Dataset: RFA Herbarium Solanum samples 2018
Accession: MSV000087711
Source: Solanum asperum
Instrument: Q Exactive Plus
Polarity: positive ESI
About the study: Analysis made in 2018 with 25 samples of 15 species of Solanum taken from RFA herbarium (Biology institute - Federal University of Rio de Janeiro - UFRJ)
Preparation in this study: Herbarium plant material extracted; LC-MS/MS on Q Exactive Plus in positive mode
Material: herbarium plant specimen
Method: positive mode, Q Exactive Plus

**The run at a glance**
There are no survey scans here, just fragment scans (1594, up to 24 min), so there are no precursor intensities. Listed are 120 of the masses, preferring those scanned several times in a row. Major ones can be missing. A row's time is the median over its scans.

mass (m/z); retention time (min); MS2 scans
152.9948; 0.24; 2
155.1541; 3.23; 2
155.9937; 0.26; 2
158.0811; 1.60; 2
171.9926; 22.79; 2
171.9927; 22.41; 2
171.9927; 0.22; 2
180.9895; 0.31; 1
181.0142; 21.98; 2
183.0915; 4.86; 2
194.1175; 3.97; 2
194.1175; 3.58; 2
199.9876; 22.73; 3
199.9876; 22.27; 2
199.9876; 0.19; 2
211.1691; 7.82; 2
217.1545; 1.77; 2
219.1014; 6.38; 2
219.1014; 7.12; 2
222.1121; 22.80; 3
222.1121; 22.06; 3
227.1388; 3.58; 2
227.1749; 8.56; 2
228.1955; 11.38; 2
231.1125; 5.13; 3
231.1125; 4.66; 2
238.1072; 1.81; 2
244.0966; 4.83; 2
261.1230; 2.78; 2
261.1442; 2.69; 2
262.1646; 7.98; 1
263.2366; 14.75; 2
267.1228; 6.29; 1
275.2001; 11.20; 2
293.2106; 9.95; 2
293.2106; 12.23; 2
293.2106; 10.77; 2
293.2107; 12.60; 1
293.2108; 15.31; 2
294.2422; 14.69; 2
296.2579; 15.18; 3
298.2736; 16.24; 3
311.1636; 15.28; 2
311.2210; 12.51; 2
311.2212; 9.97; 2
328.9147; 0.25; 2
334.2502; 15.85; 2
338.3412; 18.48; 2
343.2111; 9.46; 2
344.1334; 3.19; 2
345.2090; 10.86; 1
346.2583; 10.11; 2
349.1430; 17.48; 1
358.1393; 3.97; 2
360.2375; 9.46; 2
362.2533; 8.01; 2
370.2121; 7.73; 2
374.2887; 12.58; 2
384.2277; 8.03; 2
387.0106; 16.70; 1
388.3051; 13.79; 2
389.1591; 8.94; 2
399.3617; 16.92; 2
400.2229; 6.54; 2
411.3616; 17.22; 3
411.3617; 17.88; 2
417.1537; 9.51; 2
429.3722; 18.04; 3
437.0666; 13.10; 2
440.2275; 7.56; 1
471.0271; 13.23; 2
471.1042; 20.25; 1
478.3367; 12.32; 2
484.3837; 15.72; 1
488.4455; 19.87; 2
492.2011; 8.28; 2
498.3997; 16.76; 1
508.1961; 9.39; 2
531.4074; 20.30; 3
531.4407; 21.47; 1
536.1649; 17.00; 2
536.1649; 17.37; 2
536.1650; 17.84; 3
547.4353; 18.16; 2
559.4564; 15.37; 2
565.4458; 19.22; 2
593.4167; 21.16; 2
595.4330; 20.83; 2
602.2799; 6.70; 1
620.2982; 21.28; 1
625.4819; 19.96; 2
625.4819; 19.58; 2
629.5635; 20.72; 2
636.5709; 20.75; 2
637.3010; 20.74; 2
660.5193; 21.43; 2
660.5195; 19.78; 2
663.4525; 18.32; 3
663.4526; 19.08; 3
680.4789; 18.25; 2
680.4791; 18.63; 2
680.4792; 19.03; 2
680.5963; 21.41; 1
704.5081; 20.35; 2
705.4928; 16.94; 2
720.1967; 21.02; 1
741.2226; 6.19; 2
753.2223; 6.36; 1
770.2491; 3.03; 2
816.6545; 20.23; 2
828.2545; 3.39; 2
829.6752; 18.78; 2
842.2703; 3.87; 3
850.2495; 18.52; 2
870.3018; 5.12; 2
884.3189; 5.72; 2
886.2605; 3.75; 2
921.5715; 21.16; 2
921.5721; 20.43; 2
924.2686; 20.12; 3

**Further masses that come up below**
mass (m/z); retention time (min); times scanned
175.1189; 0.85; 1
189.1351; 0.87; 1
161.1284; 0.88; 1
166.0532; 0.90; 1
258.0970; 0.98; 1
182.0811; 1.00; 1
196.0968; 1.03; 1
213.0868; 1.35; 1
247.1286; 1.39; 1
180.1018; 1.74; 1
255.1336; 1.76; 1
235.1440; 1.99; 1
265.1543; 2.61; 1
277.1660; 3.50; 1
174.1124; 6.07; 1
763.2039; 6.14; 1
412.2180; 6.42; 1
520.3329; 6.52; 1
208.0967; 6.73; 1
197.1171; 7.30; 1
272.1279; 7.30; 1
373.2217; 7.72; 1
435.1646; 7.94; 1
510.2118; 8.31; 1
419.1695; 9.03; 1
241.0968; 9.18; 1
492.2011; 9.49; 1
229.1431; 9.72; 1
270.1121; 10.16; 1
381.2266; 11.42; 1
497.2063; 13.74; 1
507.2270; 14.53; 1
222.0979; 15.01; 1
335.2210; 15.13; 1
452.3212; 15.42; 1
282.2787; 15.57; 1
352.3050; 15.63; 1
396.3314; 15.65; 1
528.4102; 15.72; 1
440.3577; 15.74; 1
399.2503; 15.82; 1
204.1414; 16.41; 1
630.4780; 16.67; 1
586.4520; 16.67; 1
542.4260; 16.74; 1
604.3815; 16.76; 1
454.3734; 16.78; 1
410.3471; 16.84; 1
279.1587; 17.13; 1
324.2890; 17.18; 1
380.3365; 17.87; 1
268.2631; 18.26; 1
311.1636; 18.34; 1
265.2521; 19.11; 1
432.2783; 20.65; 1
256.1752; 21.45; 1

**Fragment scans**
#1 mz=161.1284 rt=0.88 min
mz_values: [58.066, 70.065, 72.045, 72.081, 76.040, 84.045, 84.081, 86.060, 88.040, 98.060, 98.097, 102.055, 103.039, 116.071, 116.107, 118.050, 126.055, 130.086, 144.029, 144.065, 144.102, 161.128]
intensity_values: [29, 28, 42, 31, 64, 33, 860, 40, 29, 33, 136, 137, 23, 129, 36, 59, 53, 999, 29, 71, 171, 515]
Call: Formula C7H16N2O2, ion [M+H]+. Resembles N-Methyllysine (CNCCCCC(N)C(=O)O) but not peak for peak; possibly an isomer.
Peak assignments:
161.128: precursor
144.102: C7H14NO2+ loss of NH3
130.086: C6H12NO2+ loss of CH5N
116.107: C6H14NO+ loss of CH3NO
98.097: C6H12N+ loss of CH5NO2
84.081: C5H10N+ loss of C2H7NO2

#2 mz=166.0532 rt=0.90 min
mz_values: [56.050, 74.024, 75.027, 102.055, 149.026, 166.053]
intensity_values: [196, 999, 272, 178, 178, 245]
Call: Likely Methionine sulfoxide, C[S+]([O-])CCC(N)C(=O)O (C5H11NO3S, [M+H]+).
Peak assignments:
166.053: precursor
149.026: C5H9O3S+ loss of NH3
102.055: C4H8NO2+ loss of CH4OS
74.024: C2H4NO2+ loss of C3H8OS
56.050: C3H6N+ loss of C2H6O3S
Ranked candidates for C5H11NO3S [M+H]+:
Methionine sulfoxide, C[S+]([O-])CCC(N)C(=O)O 86%
none of these 14%

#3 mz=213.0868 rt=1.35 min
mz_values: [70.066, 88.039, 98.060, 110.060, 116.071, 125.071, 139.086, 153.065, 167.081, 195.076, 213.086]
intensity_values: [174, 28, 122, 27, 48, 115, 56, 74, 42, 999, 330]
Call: [M+H]+ of C9H12N2O4; a weak lead is O=C(O)CC1NC(=O)C2CCCN2C1=O or something close to it.
Peak assignments:
213.086: precursor
195.076: C9H11N2O3+ loss of H2O
167.081: C8H11N2O2+ loss of CH2O2
153.065: C7H9N2O2+ loss of C2H4O2
139.086: C7H11N2O+ loss of C2H2O3
125.071: C6H9N2O+ loss of C3H4O3
116.071: C5H10NO2+ loss of C4H3NO2
98.060: C5H8NO+ loss of C4H5NO3
70.066: C4H8N+ loss of C5H5NO4

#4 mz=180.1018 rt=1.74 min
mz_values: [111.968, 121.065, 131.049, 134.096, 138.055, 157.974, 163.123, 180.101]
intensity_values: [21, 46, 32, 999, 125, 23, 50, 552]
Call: Tentatively N-Methylphenylalanine, CNC(Cc1ccccc1)C(=O)O (C10H13NO2, [M+H]+).
Peak assignments:
180.101: precursor
138.055: C7H8NO2+ loss of C3H6
134.096: C9H12N+ loss of CH2O2
121.065: C8H9O+ loss of C2H5NO
Ranked candidates for C10H13NO2 [M+H]+:
N-Methylphenylalanine, CNC(Cc1ccccc1)C(=O)O 57%
none of these 43%

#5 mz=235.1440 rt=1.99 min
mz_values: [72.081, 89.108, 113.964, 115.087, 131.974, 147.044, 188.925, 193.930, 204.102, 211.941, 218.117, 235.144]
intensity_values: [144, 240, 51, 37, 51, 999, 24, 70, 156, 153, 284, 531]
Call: Likely Coumaroyl putrescin, NCCCCNC(=O)C=Cc1ccc(O)cc1 (C13H18N2O2, [M+H]+).
Peak assignments:
235.144: precursor
218.117: C13H16NO2+ loss of NH3
204.102: C12H14NO2+ loss of CH5N
147.044: C9H7O2+ coumaroyl acylium
89.108: C4H13N2+ loss of C9H6O2
72.081: C4H10N+ loss of C9H9NO2
Ranked candidates for C13H18N2O2 [M+H]+:
Coumaroyl putrescin, NCCCCNC(=O)C=Cc1ccc(O)cc1 86%
none of these 14%

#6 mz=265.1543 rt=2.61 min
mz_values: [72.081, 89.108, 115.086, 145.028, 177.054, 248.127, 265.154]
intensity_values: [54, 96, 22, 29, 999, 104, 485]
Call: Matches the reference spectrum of Feruloylputrescine. Formula C14H20N2O3, ion [M+H]+, structure COc1cc(C=CC(=O)NCCCCN)ccc1O.
Peak assignments:
265.154: precursor
248.127: C14H18NO3+ loss of NH3
177.054: C10H9O3+ feruloyl acylium
145.028: C9H5O2+
115.086: C5H11N2O+ loss of C9H10O2
89.108: C4H13N2+ loss of C10H8O3
72.081: C4H10N+ loss of C10H11NO3

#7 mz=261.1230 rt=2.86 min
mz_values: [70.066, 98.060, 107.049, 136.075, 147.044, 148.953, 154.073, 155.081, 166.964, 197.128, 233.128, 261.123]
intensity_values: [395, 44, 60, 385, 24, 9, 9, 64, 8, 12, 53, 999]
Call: cyclo(tyrosyl-prolyl), C14H16N2O3, [M+H]+, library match (level 2). SMILES O=C1C(Cc2ccc(O)cc2)N=C(O)C2CCCN12 Stereochemistry is not determined.
Peak assignments:
261.123: precursor
233.128: C13H17N2O2+ loss of CO
155.081: C7H11N2O2+ loss of C7H6O
147.044: C9H7O2+ loss of C5H10N2O
136.075: C8H10NO+ tyrosine immonium
107.049: C7H7O+ hydroxybenzyl
98.060: C5H8NO+ loss of C9H9NO2
70.066: C4H8N+ pyrrolinium (proline/pyrrolidine immonium)

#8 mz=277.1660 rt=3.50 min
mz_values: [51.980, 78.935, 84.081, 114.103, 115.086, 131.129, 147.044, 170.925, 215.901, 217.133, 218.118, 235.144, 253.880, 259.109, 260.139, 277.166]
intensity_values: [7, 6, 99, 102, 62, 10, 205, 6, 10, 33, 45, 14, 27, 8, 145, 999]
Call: Likely Coumaroyl agmatine, NC(N)=NCCCCNC(=O)C=Cc1ccc(O)cc1 (C14H20N4O2, [M+H]+).
Peak assignments:
277.166: precursor
260.139: C14H18N3O2+ loss of NH3
235.144: C13H19N2O2+ loss of CH2N2
218.118: C13H16NO2+ loss of CH5N3
217.133: C13H17N2O+ loss of CH4N2O
147.044: C9H7O2+ coumaroyl acylium
131.129: C5H15N4+ loss of C9H6O2
115.086: C5H11N2O+ loss of C9H10N2O
114.103: C5H12N3+ loss of C9H9NO2
84.081: C5H10N+ loss of C9H11N3O2
Ranked candidates for C14H20N4O2 [M+H]+:
Coumaroyl agmatine, NC(N)=NCCCCNC(=O)C=Cc1ccc(O)cc1 81%
none of these 19%

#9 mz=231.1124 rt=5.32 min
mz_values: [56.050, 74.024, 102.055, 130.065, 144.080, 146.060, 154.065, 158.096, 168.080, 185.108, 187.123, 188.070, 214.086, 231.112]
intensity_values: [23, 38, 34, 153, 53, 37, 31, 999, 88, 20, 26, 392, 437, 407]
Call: Neutral formula C13H14N2O2 ([M+H]+); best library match Tetrahydroharman-3-carboxylic acid, SMILES CC1NC(C(=O)O)Cc2c1[nH]c1ccccc21.
Peak assignments:
231.112: precursor
214.086: C13H12NO2+ loss of NH3
188.070: C11H10NO2+ loss of C2H5N
187.123: C12H15N2+ loss of CO2
185.108: C12H13N2+ loss of CH2O2
168.080: C12H10N+ loss of CH5NO2
158.096: C11H12N+ loss of C2H3NO2
154.065: C11H8N+ loss of C2H7NO2
146.060: C9H8NO+ loss of C4H7NO
144.080: C10H10N+ loss of C3H5NO2
130.065: C9H8N+ indolylmethyl (quinolinium)
102.055: C4H8NO2+ loss of C9H7N
74.024: C2H4NO2+ loss of C11H11N
56.050: C3H6N+ loss of C10H9NO2

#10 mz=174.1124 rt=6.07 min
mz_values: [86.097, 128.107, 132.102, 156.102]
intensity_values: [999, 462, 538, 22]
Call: [M+H]+ of C8H15NO3; a weak lead is N-acetyl-l-leucine, CC(=O)NC(CC(C)C)C(=O)O or something close to it.
Peak assignments:
132.102: C6H14NO2+ loss of C2H2O
128.107: C7H14NO+ loss of CH2O2
86.097: C5H12N+ loss of C3H4O3

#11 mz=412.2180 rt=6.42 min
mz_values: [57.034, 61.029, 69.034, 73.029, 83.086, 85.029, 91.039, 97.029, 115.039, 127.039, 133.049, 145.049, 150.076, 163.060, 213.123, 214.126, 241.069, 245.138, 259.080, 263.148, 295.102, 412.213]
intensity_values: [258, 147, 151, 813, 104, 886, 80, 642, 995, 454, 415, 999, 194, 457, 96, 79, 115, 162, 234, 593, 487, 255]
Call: [M+NH4]+ of 3-Hexenylvicianoside (C17H30O10); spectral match. CCC=CCCOC1OC(COC2OCC(O)C(O)C2O)C(O)C(O)C1O Isomers are not excluded.
Peak assignments:
412.213: precursor
295.102: C11H19O9+ loss of C6H15NO
263.148: C12H23O6+ loss of C5H11NO4
245.138: C12H21O5+ loss of C5H13NO5
163.060: C6H11O5+
150.076: C5H12NO4+
145.049: C6H9O4+
133.049: C5H9O4+
127.039: C6H7O3+
115.039: C5H7O3+
97.029: C5H5O2+
91.039: C3H7O3+
85.029: C4H5O2+
83.086: C6H11+
73.029: C3H5O2+
69.034: C4H5O+
61.029: C2H5O2+
57.034: C3H5O+

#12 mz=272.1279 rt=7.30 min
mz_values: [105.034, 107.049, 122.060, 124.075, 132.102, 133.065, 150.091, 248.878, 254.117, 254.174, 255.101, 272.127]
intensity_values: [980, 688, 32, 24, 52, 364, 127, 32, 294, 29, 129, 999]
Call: Tentatively N-[(2S)-1-hydroxy-3-(4-hydroxyphenyl)propan-2-yl]benzamide, O=C(NC(CO)Cc1ccc(O)cc1)c1ccccc1 (C16H17NO3, [M+H]+).
Peak assignments:
272.127: precursor
255.101: C16H15O3+ loss of NH3
254.117: C16H16NO2+ loss of H2O
150.091: C9H12NO+ loss of C7H6O2
133.065: C9H9O+ loss of C7H9NO2
107.049: C7H7O+ loss of C9H11NO2
105.034: C7H5O+ loss of C9H13NO2
Ranked candidates for C16H17NO3 [M+H]+:
N-[(2S)-1-hydroxy-3-(4-hydroxyphenyl)propan-2-yl]benzamide, O=C(NC(CO)Cc1ccc(O)cc1)c1ccccc1 52%
none of these 48%

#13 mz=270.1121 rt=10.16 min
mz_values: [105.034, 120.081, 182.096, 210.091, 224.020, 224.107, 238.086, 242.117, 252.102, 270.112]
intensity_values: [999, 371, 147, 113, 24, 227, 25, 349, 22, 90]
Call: Likely N-Benzoyl-l-phenylalanine, O=C(NC(Cc1ccccc1)C(=O)O)c1ccccc1 (C16H15NO3, [M+H]+).
Peak assignments:
270.112: precursor
242.117: C15H16NO2+ loss of CO
224.107: C15H14NO+ loss of CH2O2
210.091: C14H12NO+ loss of C2H4O2
182.096: C13H12N+ loss of C3H4O3
120.081: C8H10N+ phenylalanine immonium
105.034: C7H5O+ benzoyl
Ranked candidates for C16H15NO3 [M+H]+:
N-Benzoyl-l-phenylalanine, O=C(NC(Cc1ccccc1)C(=O)O)c1ccccc1 82%
none of these 18%

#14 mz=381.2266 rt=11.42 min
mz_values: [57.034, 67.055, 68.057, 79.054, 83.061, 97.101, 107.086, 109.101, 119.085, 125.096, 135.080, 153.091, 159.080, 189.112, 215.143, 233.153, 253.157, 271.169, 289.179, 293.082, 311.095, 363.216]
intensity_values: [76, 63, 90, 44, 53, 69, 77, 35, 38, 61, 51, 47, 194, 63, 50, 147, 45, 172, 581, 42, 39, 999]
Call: Tentatively the lipid MG 18:5;O2 (C21H32O6, [M+H]+).
Peak assignments:
363.216: C21H31O5+ loss of H2O
289.179: C18H25O3+ loss of C3H8O3
271.169: C18H23O2+
233.153: C15H21O2+ loss of C6H12O4
215.143: C15H19O+ loss of C6H14O5
189.112: C9H17O4+ loss of C12H16O2
159.080: C11H11O+
153.091: C9H13O2+
135.080: C9H11O+
125.096: C8H13O+
107.086: C8H11+
97.101: C7H13+
79.054: C6H7+
67.055: C5H7+
57.034: C3H5O+

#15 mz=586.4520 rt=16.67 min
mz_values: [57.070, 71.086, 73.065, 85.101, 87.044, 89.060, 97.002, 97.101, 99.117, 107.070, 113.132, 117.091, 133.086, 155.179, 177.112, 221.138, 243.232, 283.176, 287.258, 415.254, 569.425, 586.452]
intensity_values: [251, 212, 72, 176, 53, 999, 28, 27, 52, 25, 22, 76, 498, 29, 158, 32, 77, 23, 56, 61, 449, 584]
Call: [M+NH4]+ of C29H60O10; a weak lead is CCCCCCCCCCCOCCOCCOCCOCCOCCOCCOCCOCCOCCO or something close to it.
Peak assignments:
586.452: precursor
569.425: C29H61O10+ loss of NH3
415.254: C18H39O10+ loss of C11H25N
287.258: C17H35O3+
243.232: C15H31O2+
177.112: C8H17O4+
133.086: C6H13O3+
117.091: C6H13O2+
99.117: C7H15+
89.060: C4H9O2+
87.044: C4H7O2+
85.101: C6H13+
73.065: C4H9O+
71.086: C5H11+
57.070: C4H9+

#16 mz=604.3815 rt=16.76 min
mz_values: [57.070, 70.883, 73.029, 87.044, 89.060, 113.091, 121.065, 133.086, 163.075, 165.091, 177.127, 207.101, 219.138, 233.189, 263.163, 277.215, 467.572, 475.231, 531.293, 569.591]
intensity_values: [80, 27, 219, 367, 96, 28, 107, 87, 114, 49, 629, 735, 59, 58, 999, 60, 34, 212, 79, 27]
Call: Likely Cc1cc(CCC(=O)OCCOCCOCCOC(=O)CCc2cc(C)c(O)c(C(C)(C)C)c2)cc(C(C)(C)C)c1O (C34H50O8, [M+NH4]+).
Peak assignments:
475.231: C26H35O8+ loss of C8H19N
277.215: C18H29O2+
263.163: C16H23O3+
233.189: C16H25O+
219.138: C14H19O2+
207.101: C12H15O3+
177.127: C12H17O+
165.091: C10H13O2+
163.075: C10H11O2+
121.065: C8H9O+
87.044: C4H7O2+
73.029: C3H5O2+
57.070: C4H9+
Ranked candidates for C34H50O8 [M+NH4]+:
Cc1cc(CCC(=O)OCCOCCOCCOC(=O)CCc2cc(C)c(O)c(C(C)(C)C)c2)cc(C(C)(C)C)c1O 81%
none of these 19%

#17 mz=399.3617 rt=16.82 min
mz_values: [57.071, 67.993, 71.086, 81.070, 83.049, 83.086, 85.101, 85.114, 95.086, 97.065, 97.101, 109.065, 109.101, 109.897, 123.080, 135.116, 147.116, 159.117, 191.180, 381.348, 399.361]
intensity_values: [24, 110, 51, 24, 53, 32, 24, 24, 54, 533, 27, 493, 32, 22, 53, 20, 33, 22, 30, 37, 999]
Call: Tentatively campest-4-en-3-one, CC(C)C(C)CCC(C)C1CCC2C3CCC4=CC(=O)CCC4(C)C3CCC12C (C28H46O, [M+H]+).
Peak assignments:
399.361: precursor
191.180: C14H23+
159.117: C12H15+
147.116: C11H15+
123.080: C8H11O+
109.101: C8H13+
109.065: C7H9O+
97.101: C7H13+
97.065: C6H9O+
95.086: C7H11+
85.101: C6H13+
83.086: C6H11+
83.049: C5H7O+
81.070: C6H9+
71.086: C5H11+
57.071: C4H9+
Ranked candidates for C28H46O [M+H]+:
campest-4-en-3-one, CC(C)C(C)CCC(C)C1CCC2C3CCC4=CC(=O)CCC4(C)C3CCC12C 67%
CCC(C)CCCC(C)C1CCC2C3CCC4=CC(=O)CCC4(C)C3CCC12C 3%
none of these 30%

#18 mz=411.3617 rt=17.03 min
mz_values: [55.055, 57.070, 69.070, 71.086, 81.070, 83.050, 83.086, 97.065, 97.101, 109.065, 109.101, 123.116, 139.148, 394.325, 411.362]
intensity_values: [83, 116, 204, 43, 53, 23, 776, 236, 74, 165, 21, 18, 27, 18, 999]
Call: Tentatively Stigmasta-4,22-dien-3-one, CCC(C=CC(C)C1CCC2C3CCC4=CC(=O)CCC4(C)C3CCC12C)C(C)C (C29H46O, [M+H]+). Likely class: Steroids and steroid derivatives.
Peak assignments:
411.362: precursor
109.065: C7H9O+
97.101: C7H13+
97.065: C6H9O+
83.086: C6H11+
81.070: C6H9+
71.086: C5H11+
69.070: C5H9+
57.070: C4H9+
55.055: C4H7+
Ranked candidates for C29H46O [M+H]+:
Stigmasta-4,22-dien-3-one, CCC(C=CC(C)C1CCC2C3CCC4=CC(=O)CCC4(C)C3CCC12C)C(C)C 58%
none of these 42%

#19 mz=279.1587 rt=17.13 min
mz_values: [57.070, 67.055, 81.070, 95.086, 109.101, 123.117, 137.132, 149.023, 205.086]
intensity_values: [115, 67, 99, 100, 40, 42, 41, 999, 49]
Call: [M+H]+ of C16H22O4; a weak lead is Dibutyl phthalate, CCCCOC(=O)c1ccccc1C(=O)OCCCC or something close to it.
Peak assignments:
205.086: C12H13O3+ loss of C4H10O
149.023: C8H5O3+ loss of C8H18O
137.132: C10H17+ loss of C6H6O4
123.117: C9H15+ loss of C7H8O4
95.086: C7H11+ loss of C9H12O4
81.070: C6H9+ loss of C10H14O4
67.055: C5H7+
57.070: C4H9+

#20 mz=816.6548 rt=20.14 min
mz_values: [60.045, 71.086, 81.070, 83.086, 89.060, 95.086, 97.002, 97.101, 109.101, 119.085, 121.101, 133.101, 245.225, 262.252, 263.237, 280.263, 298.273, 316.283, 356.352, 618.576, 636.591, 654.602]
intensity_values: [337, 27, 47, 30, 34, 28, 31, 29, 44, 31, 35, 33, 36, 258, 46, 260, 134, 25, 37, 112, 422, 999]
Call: Tentatively the lipid HexCer 40:1;O4 (C46H89NO10, [M+H]+).
Peak assignments:
654.602: C40H80NO5+ loss of C6H10O5
636.591: C40H78NO4+ loss of C6H12O6
298.273: C18H36NO2+
280.263: C18H34NO+
263.237: C18H31O+
262.252: C18H32N+
109.101: C8H13+
81.070: C6H9+
60.045: C2H6NO+

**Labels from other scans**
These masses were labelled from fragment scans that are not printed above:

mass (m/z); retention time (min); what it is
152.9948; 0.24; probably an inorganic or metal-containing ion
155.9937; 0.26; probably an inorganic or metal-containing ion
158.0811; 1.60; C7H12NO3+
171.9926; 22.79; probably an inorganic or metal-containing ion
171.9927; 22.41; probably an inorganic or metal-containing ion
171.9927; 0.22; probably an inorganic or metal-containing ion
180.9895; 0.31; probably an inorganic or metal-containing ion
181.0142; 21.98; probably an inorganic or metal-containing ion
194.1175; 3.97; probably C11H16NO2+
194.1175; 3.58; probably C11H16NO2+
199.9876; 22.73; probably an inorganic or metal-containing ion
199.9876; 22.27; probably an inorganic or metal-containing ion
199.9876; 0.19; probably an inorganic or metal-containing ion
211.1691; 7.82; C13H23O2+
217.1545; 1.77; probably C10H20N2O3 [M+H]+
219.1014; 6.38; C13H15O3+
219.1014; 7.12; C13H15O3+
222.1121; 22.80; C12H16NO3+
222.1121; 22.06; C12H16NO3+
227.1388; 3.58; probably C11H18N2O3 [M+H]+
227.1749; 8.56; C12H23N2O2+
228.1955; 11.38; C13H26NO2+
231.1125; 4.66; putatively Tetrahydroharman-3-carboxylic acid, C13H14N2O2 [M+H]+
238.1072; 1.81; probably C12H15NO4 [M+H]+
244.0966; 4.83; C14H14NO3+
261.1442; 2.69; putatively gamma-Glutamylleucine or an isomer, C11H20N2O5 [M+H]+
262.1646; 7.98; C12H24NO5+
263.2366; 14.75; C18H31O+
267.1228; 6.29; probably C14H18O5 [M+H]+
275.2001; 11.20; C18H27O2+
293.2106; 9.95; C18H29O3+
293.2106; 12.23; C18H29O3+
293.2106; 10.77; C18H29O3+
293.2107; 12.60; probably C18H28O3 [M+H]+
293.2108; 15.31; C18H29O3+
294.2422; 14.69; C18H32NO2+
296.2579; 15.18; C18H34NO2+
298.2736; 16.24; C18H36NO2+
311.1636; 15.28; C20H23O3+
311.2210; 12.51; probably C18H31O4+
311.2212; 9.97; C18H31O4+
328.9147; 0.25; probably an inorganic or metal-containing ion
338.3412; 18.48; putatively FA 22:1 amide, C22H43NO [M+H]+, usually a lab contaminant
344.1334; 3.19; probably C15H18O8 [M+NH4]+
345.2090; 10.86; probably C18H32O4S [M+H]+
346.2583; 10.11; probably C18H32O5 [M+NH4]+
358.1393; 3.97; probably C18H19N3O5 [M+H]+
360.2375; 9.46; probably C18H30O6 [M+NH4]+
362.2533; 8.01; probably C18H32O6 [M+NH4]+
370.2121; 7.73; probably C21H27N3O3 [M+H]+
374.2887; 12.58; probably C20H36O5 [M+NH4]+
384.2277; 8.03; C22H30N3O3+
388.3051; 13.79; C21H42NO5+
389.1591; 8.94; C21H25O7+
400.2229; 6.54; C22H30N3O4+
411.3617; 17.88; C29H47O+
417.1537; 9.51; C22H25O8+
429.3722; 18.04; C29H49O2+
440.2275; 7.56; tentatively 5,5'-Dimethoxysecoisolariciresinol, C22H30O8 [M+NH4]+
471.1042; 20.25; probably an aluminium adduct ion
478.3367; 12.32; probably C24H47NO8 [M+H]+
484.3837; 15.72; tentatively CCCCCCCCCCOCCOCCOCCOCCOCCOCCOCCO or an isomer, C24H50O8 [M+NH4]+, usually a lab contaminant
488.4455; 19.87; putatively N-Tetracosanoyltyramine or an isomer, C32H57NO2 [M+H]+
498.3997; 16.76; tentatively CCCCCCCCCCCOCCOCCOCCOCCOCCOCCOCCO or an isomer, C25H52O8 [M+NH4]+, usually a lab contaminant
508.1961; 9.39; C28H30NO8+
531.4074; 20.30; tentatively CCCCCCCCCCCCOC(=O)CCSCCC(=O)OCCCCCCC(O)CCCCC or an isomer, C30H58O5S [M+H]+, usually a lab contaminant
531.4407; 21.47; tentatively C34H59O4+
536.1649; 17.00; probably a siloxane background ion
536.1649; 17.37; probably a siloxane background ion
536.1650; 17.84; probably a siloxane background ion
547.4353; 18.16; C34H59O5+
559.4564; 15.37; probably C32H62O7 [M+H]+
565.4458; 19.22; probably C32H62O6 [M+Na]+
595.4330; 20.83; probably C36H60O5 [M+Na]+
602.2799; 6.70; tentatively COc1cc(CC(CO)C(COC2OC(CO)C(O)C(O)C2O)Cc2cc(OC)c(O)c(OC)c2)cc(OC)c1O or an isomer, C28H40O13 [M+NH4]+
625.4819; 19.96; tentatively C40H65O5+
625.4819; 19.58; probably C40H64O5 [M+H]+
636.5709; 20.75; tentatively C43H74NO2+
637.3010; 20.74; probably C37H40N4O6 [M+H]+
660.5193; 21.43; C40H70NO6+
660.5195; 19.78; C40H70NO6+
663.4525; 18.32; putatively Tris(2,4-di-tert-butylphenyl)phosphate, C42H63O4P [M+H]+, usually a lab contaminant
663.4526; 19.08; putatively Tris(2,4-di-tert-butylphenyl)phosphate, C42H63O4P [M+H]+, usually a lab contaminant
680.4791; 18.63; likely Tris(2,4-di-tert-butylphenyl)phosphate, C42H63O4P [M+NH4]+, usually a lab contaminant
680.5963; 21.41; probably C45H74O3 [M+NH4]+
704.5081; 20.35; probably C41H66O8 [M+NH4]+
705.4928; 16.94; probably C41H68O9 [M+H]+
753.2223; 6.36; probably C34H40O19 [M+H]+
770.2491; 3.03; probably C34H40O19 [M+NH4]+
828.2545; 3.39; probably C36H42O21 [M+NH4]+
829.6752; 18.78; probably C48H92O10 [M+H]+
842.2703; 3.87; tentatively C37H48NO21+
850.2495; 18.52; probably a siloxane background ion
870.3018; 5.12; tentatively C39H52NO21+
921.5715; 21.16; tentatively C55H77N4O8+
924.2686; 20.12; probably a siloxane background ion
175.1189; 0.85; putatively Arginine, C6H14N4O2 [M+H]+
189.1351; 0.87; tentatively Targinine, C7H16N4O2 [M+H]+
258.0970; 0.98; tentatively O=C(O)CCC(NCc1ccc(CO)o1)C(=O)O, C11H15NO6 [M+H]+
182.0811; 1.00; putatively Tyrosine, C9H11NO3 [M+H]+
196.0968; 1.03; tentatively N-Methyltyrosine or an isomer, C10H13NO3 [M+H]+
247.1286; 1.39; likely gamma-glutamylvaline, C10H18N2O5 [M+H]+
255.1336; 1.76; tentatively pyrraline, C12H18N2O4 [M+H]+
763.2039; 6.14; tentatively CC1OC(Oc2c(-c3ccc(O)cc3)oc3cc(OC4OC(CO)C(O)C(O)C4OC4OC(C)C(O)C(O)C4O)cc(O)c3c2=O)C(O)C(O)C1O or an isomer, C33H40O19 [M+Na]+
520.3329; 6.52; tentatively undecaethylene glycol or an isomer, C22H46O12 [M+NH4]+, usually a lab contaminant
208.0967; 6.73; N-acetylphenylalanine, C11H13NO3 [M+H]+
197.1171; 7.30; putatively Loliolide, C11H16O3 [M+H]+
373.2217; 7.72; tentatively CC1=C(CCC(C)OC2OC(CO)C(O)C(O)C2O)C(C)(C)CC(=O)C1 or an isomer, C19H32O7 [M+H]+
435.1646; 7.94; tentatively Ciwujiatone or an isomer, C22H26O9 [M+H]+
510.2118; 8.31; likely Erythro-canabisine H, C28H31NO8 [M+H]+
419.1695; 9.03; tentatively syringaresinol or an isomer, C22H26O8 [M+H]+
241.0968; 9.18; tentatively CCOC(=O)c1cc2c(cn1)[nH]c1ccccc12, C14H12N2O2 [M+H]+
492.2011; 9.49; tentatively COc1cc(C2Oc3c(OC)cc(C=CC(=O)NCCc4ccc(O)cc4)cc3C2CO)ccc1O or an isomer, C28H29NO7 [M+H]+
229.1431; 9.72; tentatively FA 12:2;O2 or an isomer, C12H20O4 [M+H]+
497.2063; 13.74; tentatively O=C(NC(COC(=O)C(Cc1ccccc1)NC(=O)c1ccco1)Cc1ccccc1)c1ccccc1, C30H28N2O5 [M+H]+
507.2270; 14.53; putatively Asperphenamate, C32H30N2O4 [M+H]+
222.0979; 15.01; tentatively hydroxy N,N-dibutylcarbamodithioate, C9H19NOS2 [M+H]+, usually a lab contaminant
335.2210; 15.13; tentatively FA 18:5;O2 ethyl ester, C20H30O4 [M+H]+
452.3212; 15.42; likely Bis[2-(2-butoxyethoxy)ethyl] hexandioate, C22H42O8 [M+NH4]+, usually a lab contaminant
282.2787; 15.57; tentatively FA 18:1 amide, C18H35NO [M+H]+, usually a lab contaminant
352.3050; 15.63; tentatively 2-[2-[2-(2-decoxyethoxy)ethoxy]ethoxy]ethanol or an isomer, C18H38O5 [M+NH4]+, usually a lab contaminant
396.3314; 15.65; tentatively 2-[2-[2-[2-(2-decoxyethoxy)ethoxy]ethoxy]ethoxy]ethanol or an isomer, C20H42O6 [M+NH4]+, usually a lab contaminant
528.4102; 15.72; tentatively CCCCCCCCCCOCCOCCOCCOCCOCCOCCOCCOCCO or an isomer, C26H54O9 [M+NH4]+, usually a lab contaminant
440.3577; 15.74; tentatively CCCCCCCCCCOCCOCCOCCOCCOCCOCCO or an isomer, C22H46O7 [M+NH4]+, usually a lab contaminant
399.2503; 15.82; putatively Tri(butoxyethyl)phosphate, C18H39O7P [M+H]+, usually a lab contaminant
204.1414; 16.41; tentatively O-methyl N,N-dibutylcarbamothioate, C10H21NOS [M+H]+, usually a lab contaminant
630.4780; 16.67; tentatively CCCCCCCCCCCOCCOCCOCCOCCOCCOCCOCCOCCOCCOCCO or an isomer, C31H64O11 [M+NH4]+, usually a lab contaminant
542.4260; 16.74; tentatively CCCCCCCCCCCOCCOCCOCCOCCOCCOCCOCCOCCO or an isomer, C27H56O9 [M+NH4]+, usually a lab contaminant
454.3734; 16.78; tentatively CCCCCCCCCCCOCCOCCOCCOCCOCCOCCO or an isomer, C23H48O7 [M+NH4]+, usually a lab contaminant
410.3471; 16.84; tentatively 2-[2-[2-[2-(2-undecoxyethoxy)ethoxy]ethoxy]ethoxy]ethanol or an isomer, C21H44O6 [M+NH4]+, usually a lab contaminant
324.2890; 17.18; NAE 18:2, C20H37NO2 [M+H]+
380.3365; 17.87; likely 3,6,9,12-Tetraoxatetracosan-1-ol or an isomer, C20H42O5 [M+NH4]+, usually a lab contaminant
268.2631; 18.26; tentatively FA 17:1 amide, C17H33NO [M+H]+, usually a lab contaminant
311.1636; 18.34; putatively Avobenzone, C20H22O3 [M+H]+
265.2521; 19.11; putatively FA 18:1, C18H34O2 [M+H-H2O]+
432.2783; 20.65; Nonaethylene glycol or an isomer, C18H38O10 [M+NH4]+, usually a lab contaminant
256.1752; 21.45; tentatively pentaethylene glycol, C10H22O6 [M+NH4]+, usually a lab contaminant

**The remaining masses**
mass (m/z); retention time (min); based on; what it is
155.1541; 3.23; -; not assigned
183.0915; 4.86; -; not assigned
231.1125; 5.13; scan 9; putatively Tetrahydroharman-3-carboxylic acid, C13H14N2O2 [M+H]+
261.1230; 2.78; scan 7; putatively cyclo(tyrosyl-prolyl), C14H16N2O3 [M+H]+
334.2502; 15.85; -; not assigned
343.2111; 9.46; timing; probably [M+H]+ of the molecule that gives 360.2375 (C18H30O6)
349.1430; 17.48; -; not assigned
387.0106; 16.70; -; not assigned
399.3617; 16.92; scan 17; tentatively campest-4-en-3-one, C28H46O [M+H]+
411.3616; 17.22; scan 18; tentatively Stigmasta-4,22-dien-3-one, C29H46O [M+H]+
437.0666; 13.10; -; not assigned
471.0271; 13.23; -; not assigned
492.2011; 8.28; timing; probably [M+H-H2O]+ of the molecule that gives 510.2118 (likely Erythro-canabisine H)
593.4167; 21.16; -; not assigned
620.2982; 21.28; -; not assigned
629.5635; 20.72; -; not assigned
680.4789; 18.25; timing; probably [M+NH4]+ of the molecule that gives 663.4525 (putatively Tris(2,4-di-tert-butylphenyl)phosphate), usually a lab contaminant
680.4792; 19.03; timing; probably [M+NH4]+ of the molecule that gives 663.4526 (putatively Tris(2,4-di-tert-butylphenyl)phosphate), usually a lab contaminant
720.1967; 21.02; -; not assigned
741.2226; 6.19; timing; probably [M+H]+ of the molecule that gives 763.2039 (C33H40O19)
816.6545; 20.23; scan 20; tentatively HexCer 40:1;O4, C46H89NO10 [M+H]+
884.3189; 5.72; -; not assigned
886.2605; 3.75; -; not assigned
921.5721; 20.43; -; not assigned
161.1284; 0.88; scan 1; tentatively N-Methyllysine or an isomer, C7H16N2O2 [M+H]+
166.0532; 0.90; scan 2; likely Methionine sulfoxide, C5H11NO3S [M+H]+
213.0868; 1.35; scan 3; tentatively O=C(O)CC1NC(=O)C2CCCN2C1=O or an isomer, C9H12N2O4 [M+H]+
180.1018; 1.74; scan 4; tentatively N-Methylphenylalanine, C10H13NO2 [M+H]+
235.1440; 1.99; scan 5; likely Coumaroyl putrescin, C13H18N2O2 [M+H]+
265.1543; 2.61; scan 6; putatively Feruloylputrescine, C14H20N2O3 [M+H]+
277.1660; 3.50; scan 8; likely Coumaroyl agmatine, C14H20N4O2 [M+H]+
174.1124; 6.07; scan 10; tentatively N-acetyl-l-leucine or an isomer, C8H15NO3 [M+H]+
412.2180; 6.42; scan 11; putatively 3-Hexenylvicianoside or an isomer, C17H30O10 [M+NH4]+
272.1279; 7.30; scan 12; tentatively N-[(2S)-1-hydroxy-3-(4-hydroxyphenyl)propan-2-yl]benzamide, C16H17NO3 [M+H]+
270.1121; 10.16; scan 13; likely N-Benzoyl-l-phenylalanine, C16H15NO3 [M+H]+
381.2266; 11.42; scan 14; tentatively MG 18:5;O2, C21H32O6 [M+H]+
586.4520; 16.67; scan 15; tentatively CCCCCCCCCCCOCCOCCOCCOCCOCCOCCOCCOCCOCCO or an isomer, C29H60O10 [M+NH4]+, usually a lab contaminant
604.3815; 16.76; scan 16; likely Cc1cc(CCC(=O)OCCOCCOCCOC(=O)CCc2cc(C)c(O)c(C(C)(C)C)c2)cc(C(C)(C)C)c1O, C34H50O8 [M+NH4]+, usually a lab contaminant
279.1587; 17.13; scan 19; tentatively Dibutyl phthalate or an isomer, C16H22O4 [M+H]+, usually a lab contaminant

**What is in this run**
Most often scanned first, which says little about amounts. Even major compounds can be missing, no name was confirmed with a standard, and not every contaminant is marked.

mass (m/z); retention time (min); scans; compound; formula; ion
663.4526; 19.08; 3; putatively Tris(2,4-di-tert-butylphenyl)phosphate, usually a lab contaminant; C42H63O4P; [M+H]+
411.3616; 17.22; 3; tentatively Stigmasta-4,22-dien-3-one; C29H46O; [M+H]+
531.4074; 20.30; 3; tentatively CCCCCCCCCCCCOC(=O)CCSCCC(=O)OCCCCCCC(O)CCCCC or an isomer, usually a lab contaminant; C30H58O5S; [M+H]+
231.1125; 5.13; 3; putatively Tetrahydroharman-3-carboxylic acid; C13H14N2O2; [M+H]+
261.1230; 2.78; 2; putatively cyclo(tyrosyl-prolyl); C14H16N2O3; [M+H]+
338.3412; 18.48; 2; putatively FA 22:1 amide, usually a lab contaminant; C22H43NO; [M+H]+
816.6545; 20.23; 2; tentatively HexCer 40:1;O4; C46H89NO10; [M+H]+
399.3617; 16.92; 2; tentatively campest-4-en-3-one; C28H46O; [M+H]+
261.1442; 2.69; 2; putatively gamma-Glutamylleucine or an isomer; C11H20N2O5; [M+H]+
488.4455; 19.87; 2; putatively N-Tetracosanoyltyramine or an isomer; C32H57NO2; [M+H]+
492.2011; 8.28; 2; likely Erythro-canabisine H; C28H31NO8; probably [M+H-H2O]+
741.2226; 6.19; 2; tentatively CC1OC(Oc2c(-c3ccc(O)cc3)oc3cc(OC4OC(CO)C(O)C(O)C4OC4OC(C)C(O)C(O)C4O)cc(O)c3c2=O)C(O)C(O)C1O or an isomer; C33H40O19; probably [M+H]+
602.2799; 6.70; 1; tentatively COc1cc(CC(CO)C(COC2OC(CO)C(O)C(O)C2O)Cc2cc(OC)c(O)c(OC)c2)cc(OC)c1O or an isomer; C28H40O13; [M+NH4]+
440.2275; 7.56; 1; tentatively 5,5'-Dimethoxysecoisolariciresinol; C22H30O8; [M+NH4]+
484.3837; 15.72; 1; tentatively CCCCCCCCCCOCCOCCOCCOCCOCCOCCOCCO or an isomer, usually a lab contaminant; C24H50O8; [M+NH4]+
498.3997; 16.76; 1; tentatively CCCCCCCCCCCOCCOCCOCCOCCOCCOCCOCCO or an isomer, usually a lab contaminant; C25H52O8; [M+NH4]+
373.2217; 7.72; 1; tentatively CC1=C(CCC(C)OC2OC(CO)C(O)C(O)C2O)C(C)(C)CC(=O)C1 or an isomer; C19H32O7; [M+H]+
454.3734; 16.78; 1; tentatively CCCCCCCCCCCOCCOCCOCCOCCOCCOCCO or an isomer, usually a lab contaminant; C23H48O7; [M+NH4]+
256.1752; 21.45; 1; tentatively pentaethylene glycol, usually a lab contaminant; C10H22O6; [M+NH4]+
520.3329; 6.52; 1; tentatively undecaethylene glycol or an isomer, usually a lab contaminant; C22H46O12; [M+NH4]+
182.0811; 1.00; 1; putatively Tyrosine; C9H11NO3; [M+H]+
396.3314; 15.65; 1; tentatively 2-[2-[2-[2-(2-decoxyethoxy)ethoxy]ethoxy]ethoxy]ethanol or an isomer, usually a lab contaminant; C20H42O6; [M+NH4]+
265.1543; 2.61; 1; putatively Feruloylputrescine; C14H20N2O3; [M+H]+
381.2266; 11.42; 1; tentatively MG 18:5;O2; C21H32O6; [M+H]+
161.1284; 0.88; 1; tentatively N-Methyllysine or an isomer; C7H16N2O2; [M+H]+
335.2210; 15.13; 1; tentatively FA 18:5;O2 ethyl ester; C20H30O4; [M+H]+
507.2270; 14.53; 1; putatively Asperphenamate; C32H30N2O4; [M+H]+
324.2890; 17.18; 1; NAE 18:2; C20H37NO2; [M+H]+
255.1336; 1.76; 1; tentatively pyrraline; C12H18N2O4; [M+H]+
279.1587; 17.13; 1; tentatively Dibutyl phthalate or an isomer, usually a lab contaminant; C16H22O4; [M+H]+
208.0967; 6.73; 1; N-acetylphenylalanine; C11H13NO3; [M+H]+
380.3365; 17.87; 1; likely 3,6,9,12-Tetraoxatetracosan-1-ol or an isomer, usually a lab contaminant; C20H42O5; [M+NH4]+
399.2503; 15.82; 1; putatively Tri(butoxyethyl)phosphate, usually a lab contaminant; C18H39O7P; [M+H]+
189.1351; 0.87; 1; tentatively Targinine; C7H16N4O2; [M+H]+
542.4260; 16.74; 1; tentatively CCCCCCCCCCCOCCOCCOCCOCCOCCOCCOCCOCCO or an isomer, usually a lab contaminant; C27H56O9; [M+NH4]+
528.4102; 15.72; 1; tentatively CCCCCCCCCCOCCOCCOCCOCCOCCOCCOCCOCCO or an isomer, usually a lab contaminant; C26H54O9; [M+NH4]+
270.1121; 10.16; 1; likely N-Benzoyl-l-phenylalanine; C16H15NO3; [M+H]+
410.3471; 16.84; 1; tentatively 2-[2-[2-[2-(2-undecoxyethoxy)ethoxy]ethoxy]ethoxy]ethanol or an isomer, usually a lab contaminant; C21H44O6; [M+NH4]+
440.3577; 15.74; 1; tentatively CCCCCCCCCCOCCOCCOCCOCCOCCOCCO or an isomer, usually a lab contaminant; C22H46O7; [M+NH4]+
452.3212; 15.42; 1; likely Bis[2-(2-butoxyethoxy)ethyl] hexandioate, usually a lab contaminant; C22H42O8; [M+NH4]+
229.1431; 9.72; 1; tentatively FA 12:2;O2 or an isomer; C12H20O4; [M+H]+
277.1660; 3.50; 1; likely Coumaroyl agmatine; C14H20N4O2; [M+H]+
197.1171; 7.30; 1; putatively Loliolide; C11H16O3; [M+H]+
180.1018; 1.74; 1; tentatively N-Methylphenylalanine; C10H13NO2; [M+H]+
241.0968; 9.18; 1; tentatively CCOC(=O)c1cc2c(cn1)[nH]c1ccccc12; C14H12N2O2; [M+H]+
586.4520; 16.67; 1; tentatively CCCCCCCCCCCOCCOCCOCCOCCOCCOCCOCCOCCOCCO or an isomer, usually a lab contaminant; C29H60O10; [M+NH4]+
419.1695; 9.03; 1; tentatively syringaresinol or an isomer; C22H26O8; [M+H]+
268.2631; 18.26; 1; tentatively FA 17:1 amide, usually a lab contaminant; C17H33NO; [M+H]+
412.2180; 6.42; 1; putatively 3-Hexenylvicianoside or an isomer; C17H30O10; [M+NH4]+
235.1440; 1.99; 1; likely Coumaroyl putrescin; C13H18N2O2; [M+H]+
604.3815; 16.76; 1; likely Cc1cc(CCC(=O)OCCOCCOCCOC(=O)CCc2cc(C)c(O)c(C(C)(C)C)c2)cc(C(C)(C)C)c1O, usually a lab contaminant; C34H50O8; [M+NH4]+
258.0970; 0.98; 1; tentatively O=C(O)CCC(NCc1ccc(CO)o1)C(=O)O; C11H15NO6; [M+H]+
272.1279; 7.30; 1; tentatively N-[(2S)-1-hydroxy-3-(4-hydroxyphenyl)propan-2-yl]benzamide; C16H17NO3; [M+H]+
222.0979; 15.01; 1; tentatively hydroxy N,N-dibutylcarbamodithioate, usually a lab contaminant; C9H19NOS2; [M+H]+
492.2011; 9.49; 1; tentatively COc1cc(C2Oc3c(OC)cc(C=CC(=O)NCCc4ccc(O)cc4)cc3C2CO)ccc1O or an isomer; C28H29NO7; [M+H]+
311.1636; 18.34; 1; putatively Avobenzone; C20H22O3; [M+H]+
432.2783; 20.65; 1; Nonaethylene glycol or an isomer, usually a lab contaminant; C18H38O10; [M+NH4]+
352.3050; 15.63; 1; tentatively 2-[2-[2-(2-decoxyethoxy)ethoxy]ethoxy]ethanol or an isomer, usually a lab contaminant; C18H38O5; [M+NH4]+
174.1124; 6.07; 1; tentatively N-acetyl-l-leucine or an isomer; C8H15NO3; [M+H]+
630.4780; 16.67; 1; tentatively CCCCCCCCCCCOCCOCCOCCOCCOCCOCCOCCOCCOCCOCCO or an isomer, usually a lab contaminant; C31H64O11; [M+NH4]+
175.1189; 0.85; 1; putatively Arginine; C6H14N4O2; [M+H]+
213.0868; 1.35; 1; tentatively O=C(O)CC1NC(=O)C2CCCN2C1=O or an isomer; C9H12N2O4; [M+H]+
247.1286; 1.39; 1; likely gamma-glutamylvaline; C10H18N2O5; [M+H]+
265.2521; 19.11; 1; putatively FA 18:1; C18H34O2; [M+H-H2O]+
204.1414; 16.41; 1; tentatively O-methyl N,N-dibutylcarbamothioate, usually a lab contaminant; C10H21NOS; [M+H]+
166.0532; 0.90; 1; likely Methionine sulfoxide; C5H11NO3S; [M+H]+
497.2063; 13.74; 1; tentatively O=C(NC(COC(=O)C(Cc1ccccc1)NC(=O)c1ccco1)Cc1ccccc1)c1ccccc1; C30H28N2O5; [M+H]+
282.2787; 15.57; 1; tentatively FA 18:1 amide, usually a lab contaminant; C18H35NO; [M+H]+
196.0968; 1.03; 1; tentatively N-Methyltyrosine or an isomer; C10H13NO3; [M+H]+
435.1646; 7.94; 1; tentatively Ciwujiatone or an isomer; C22H26O9; [M+H]+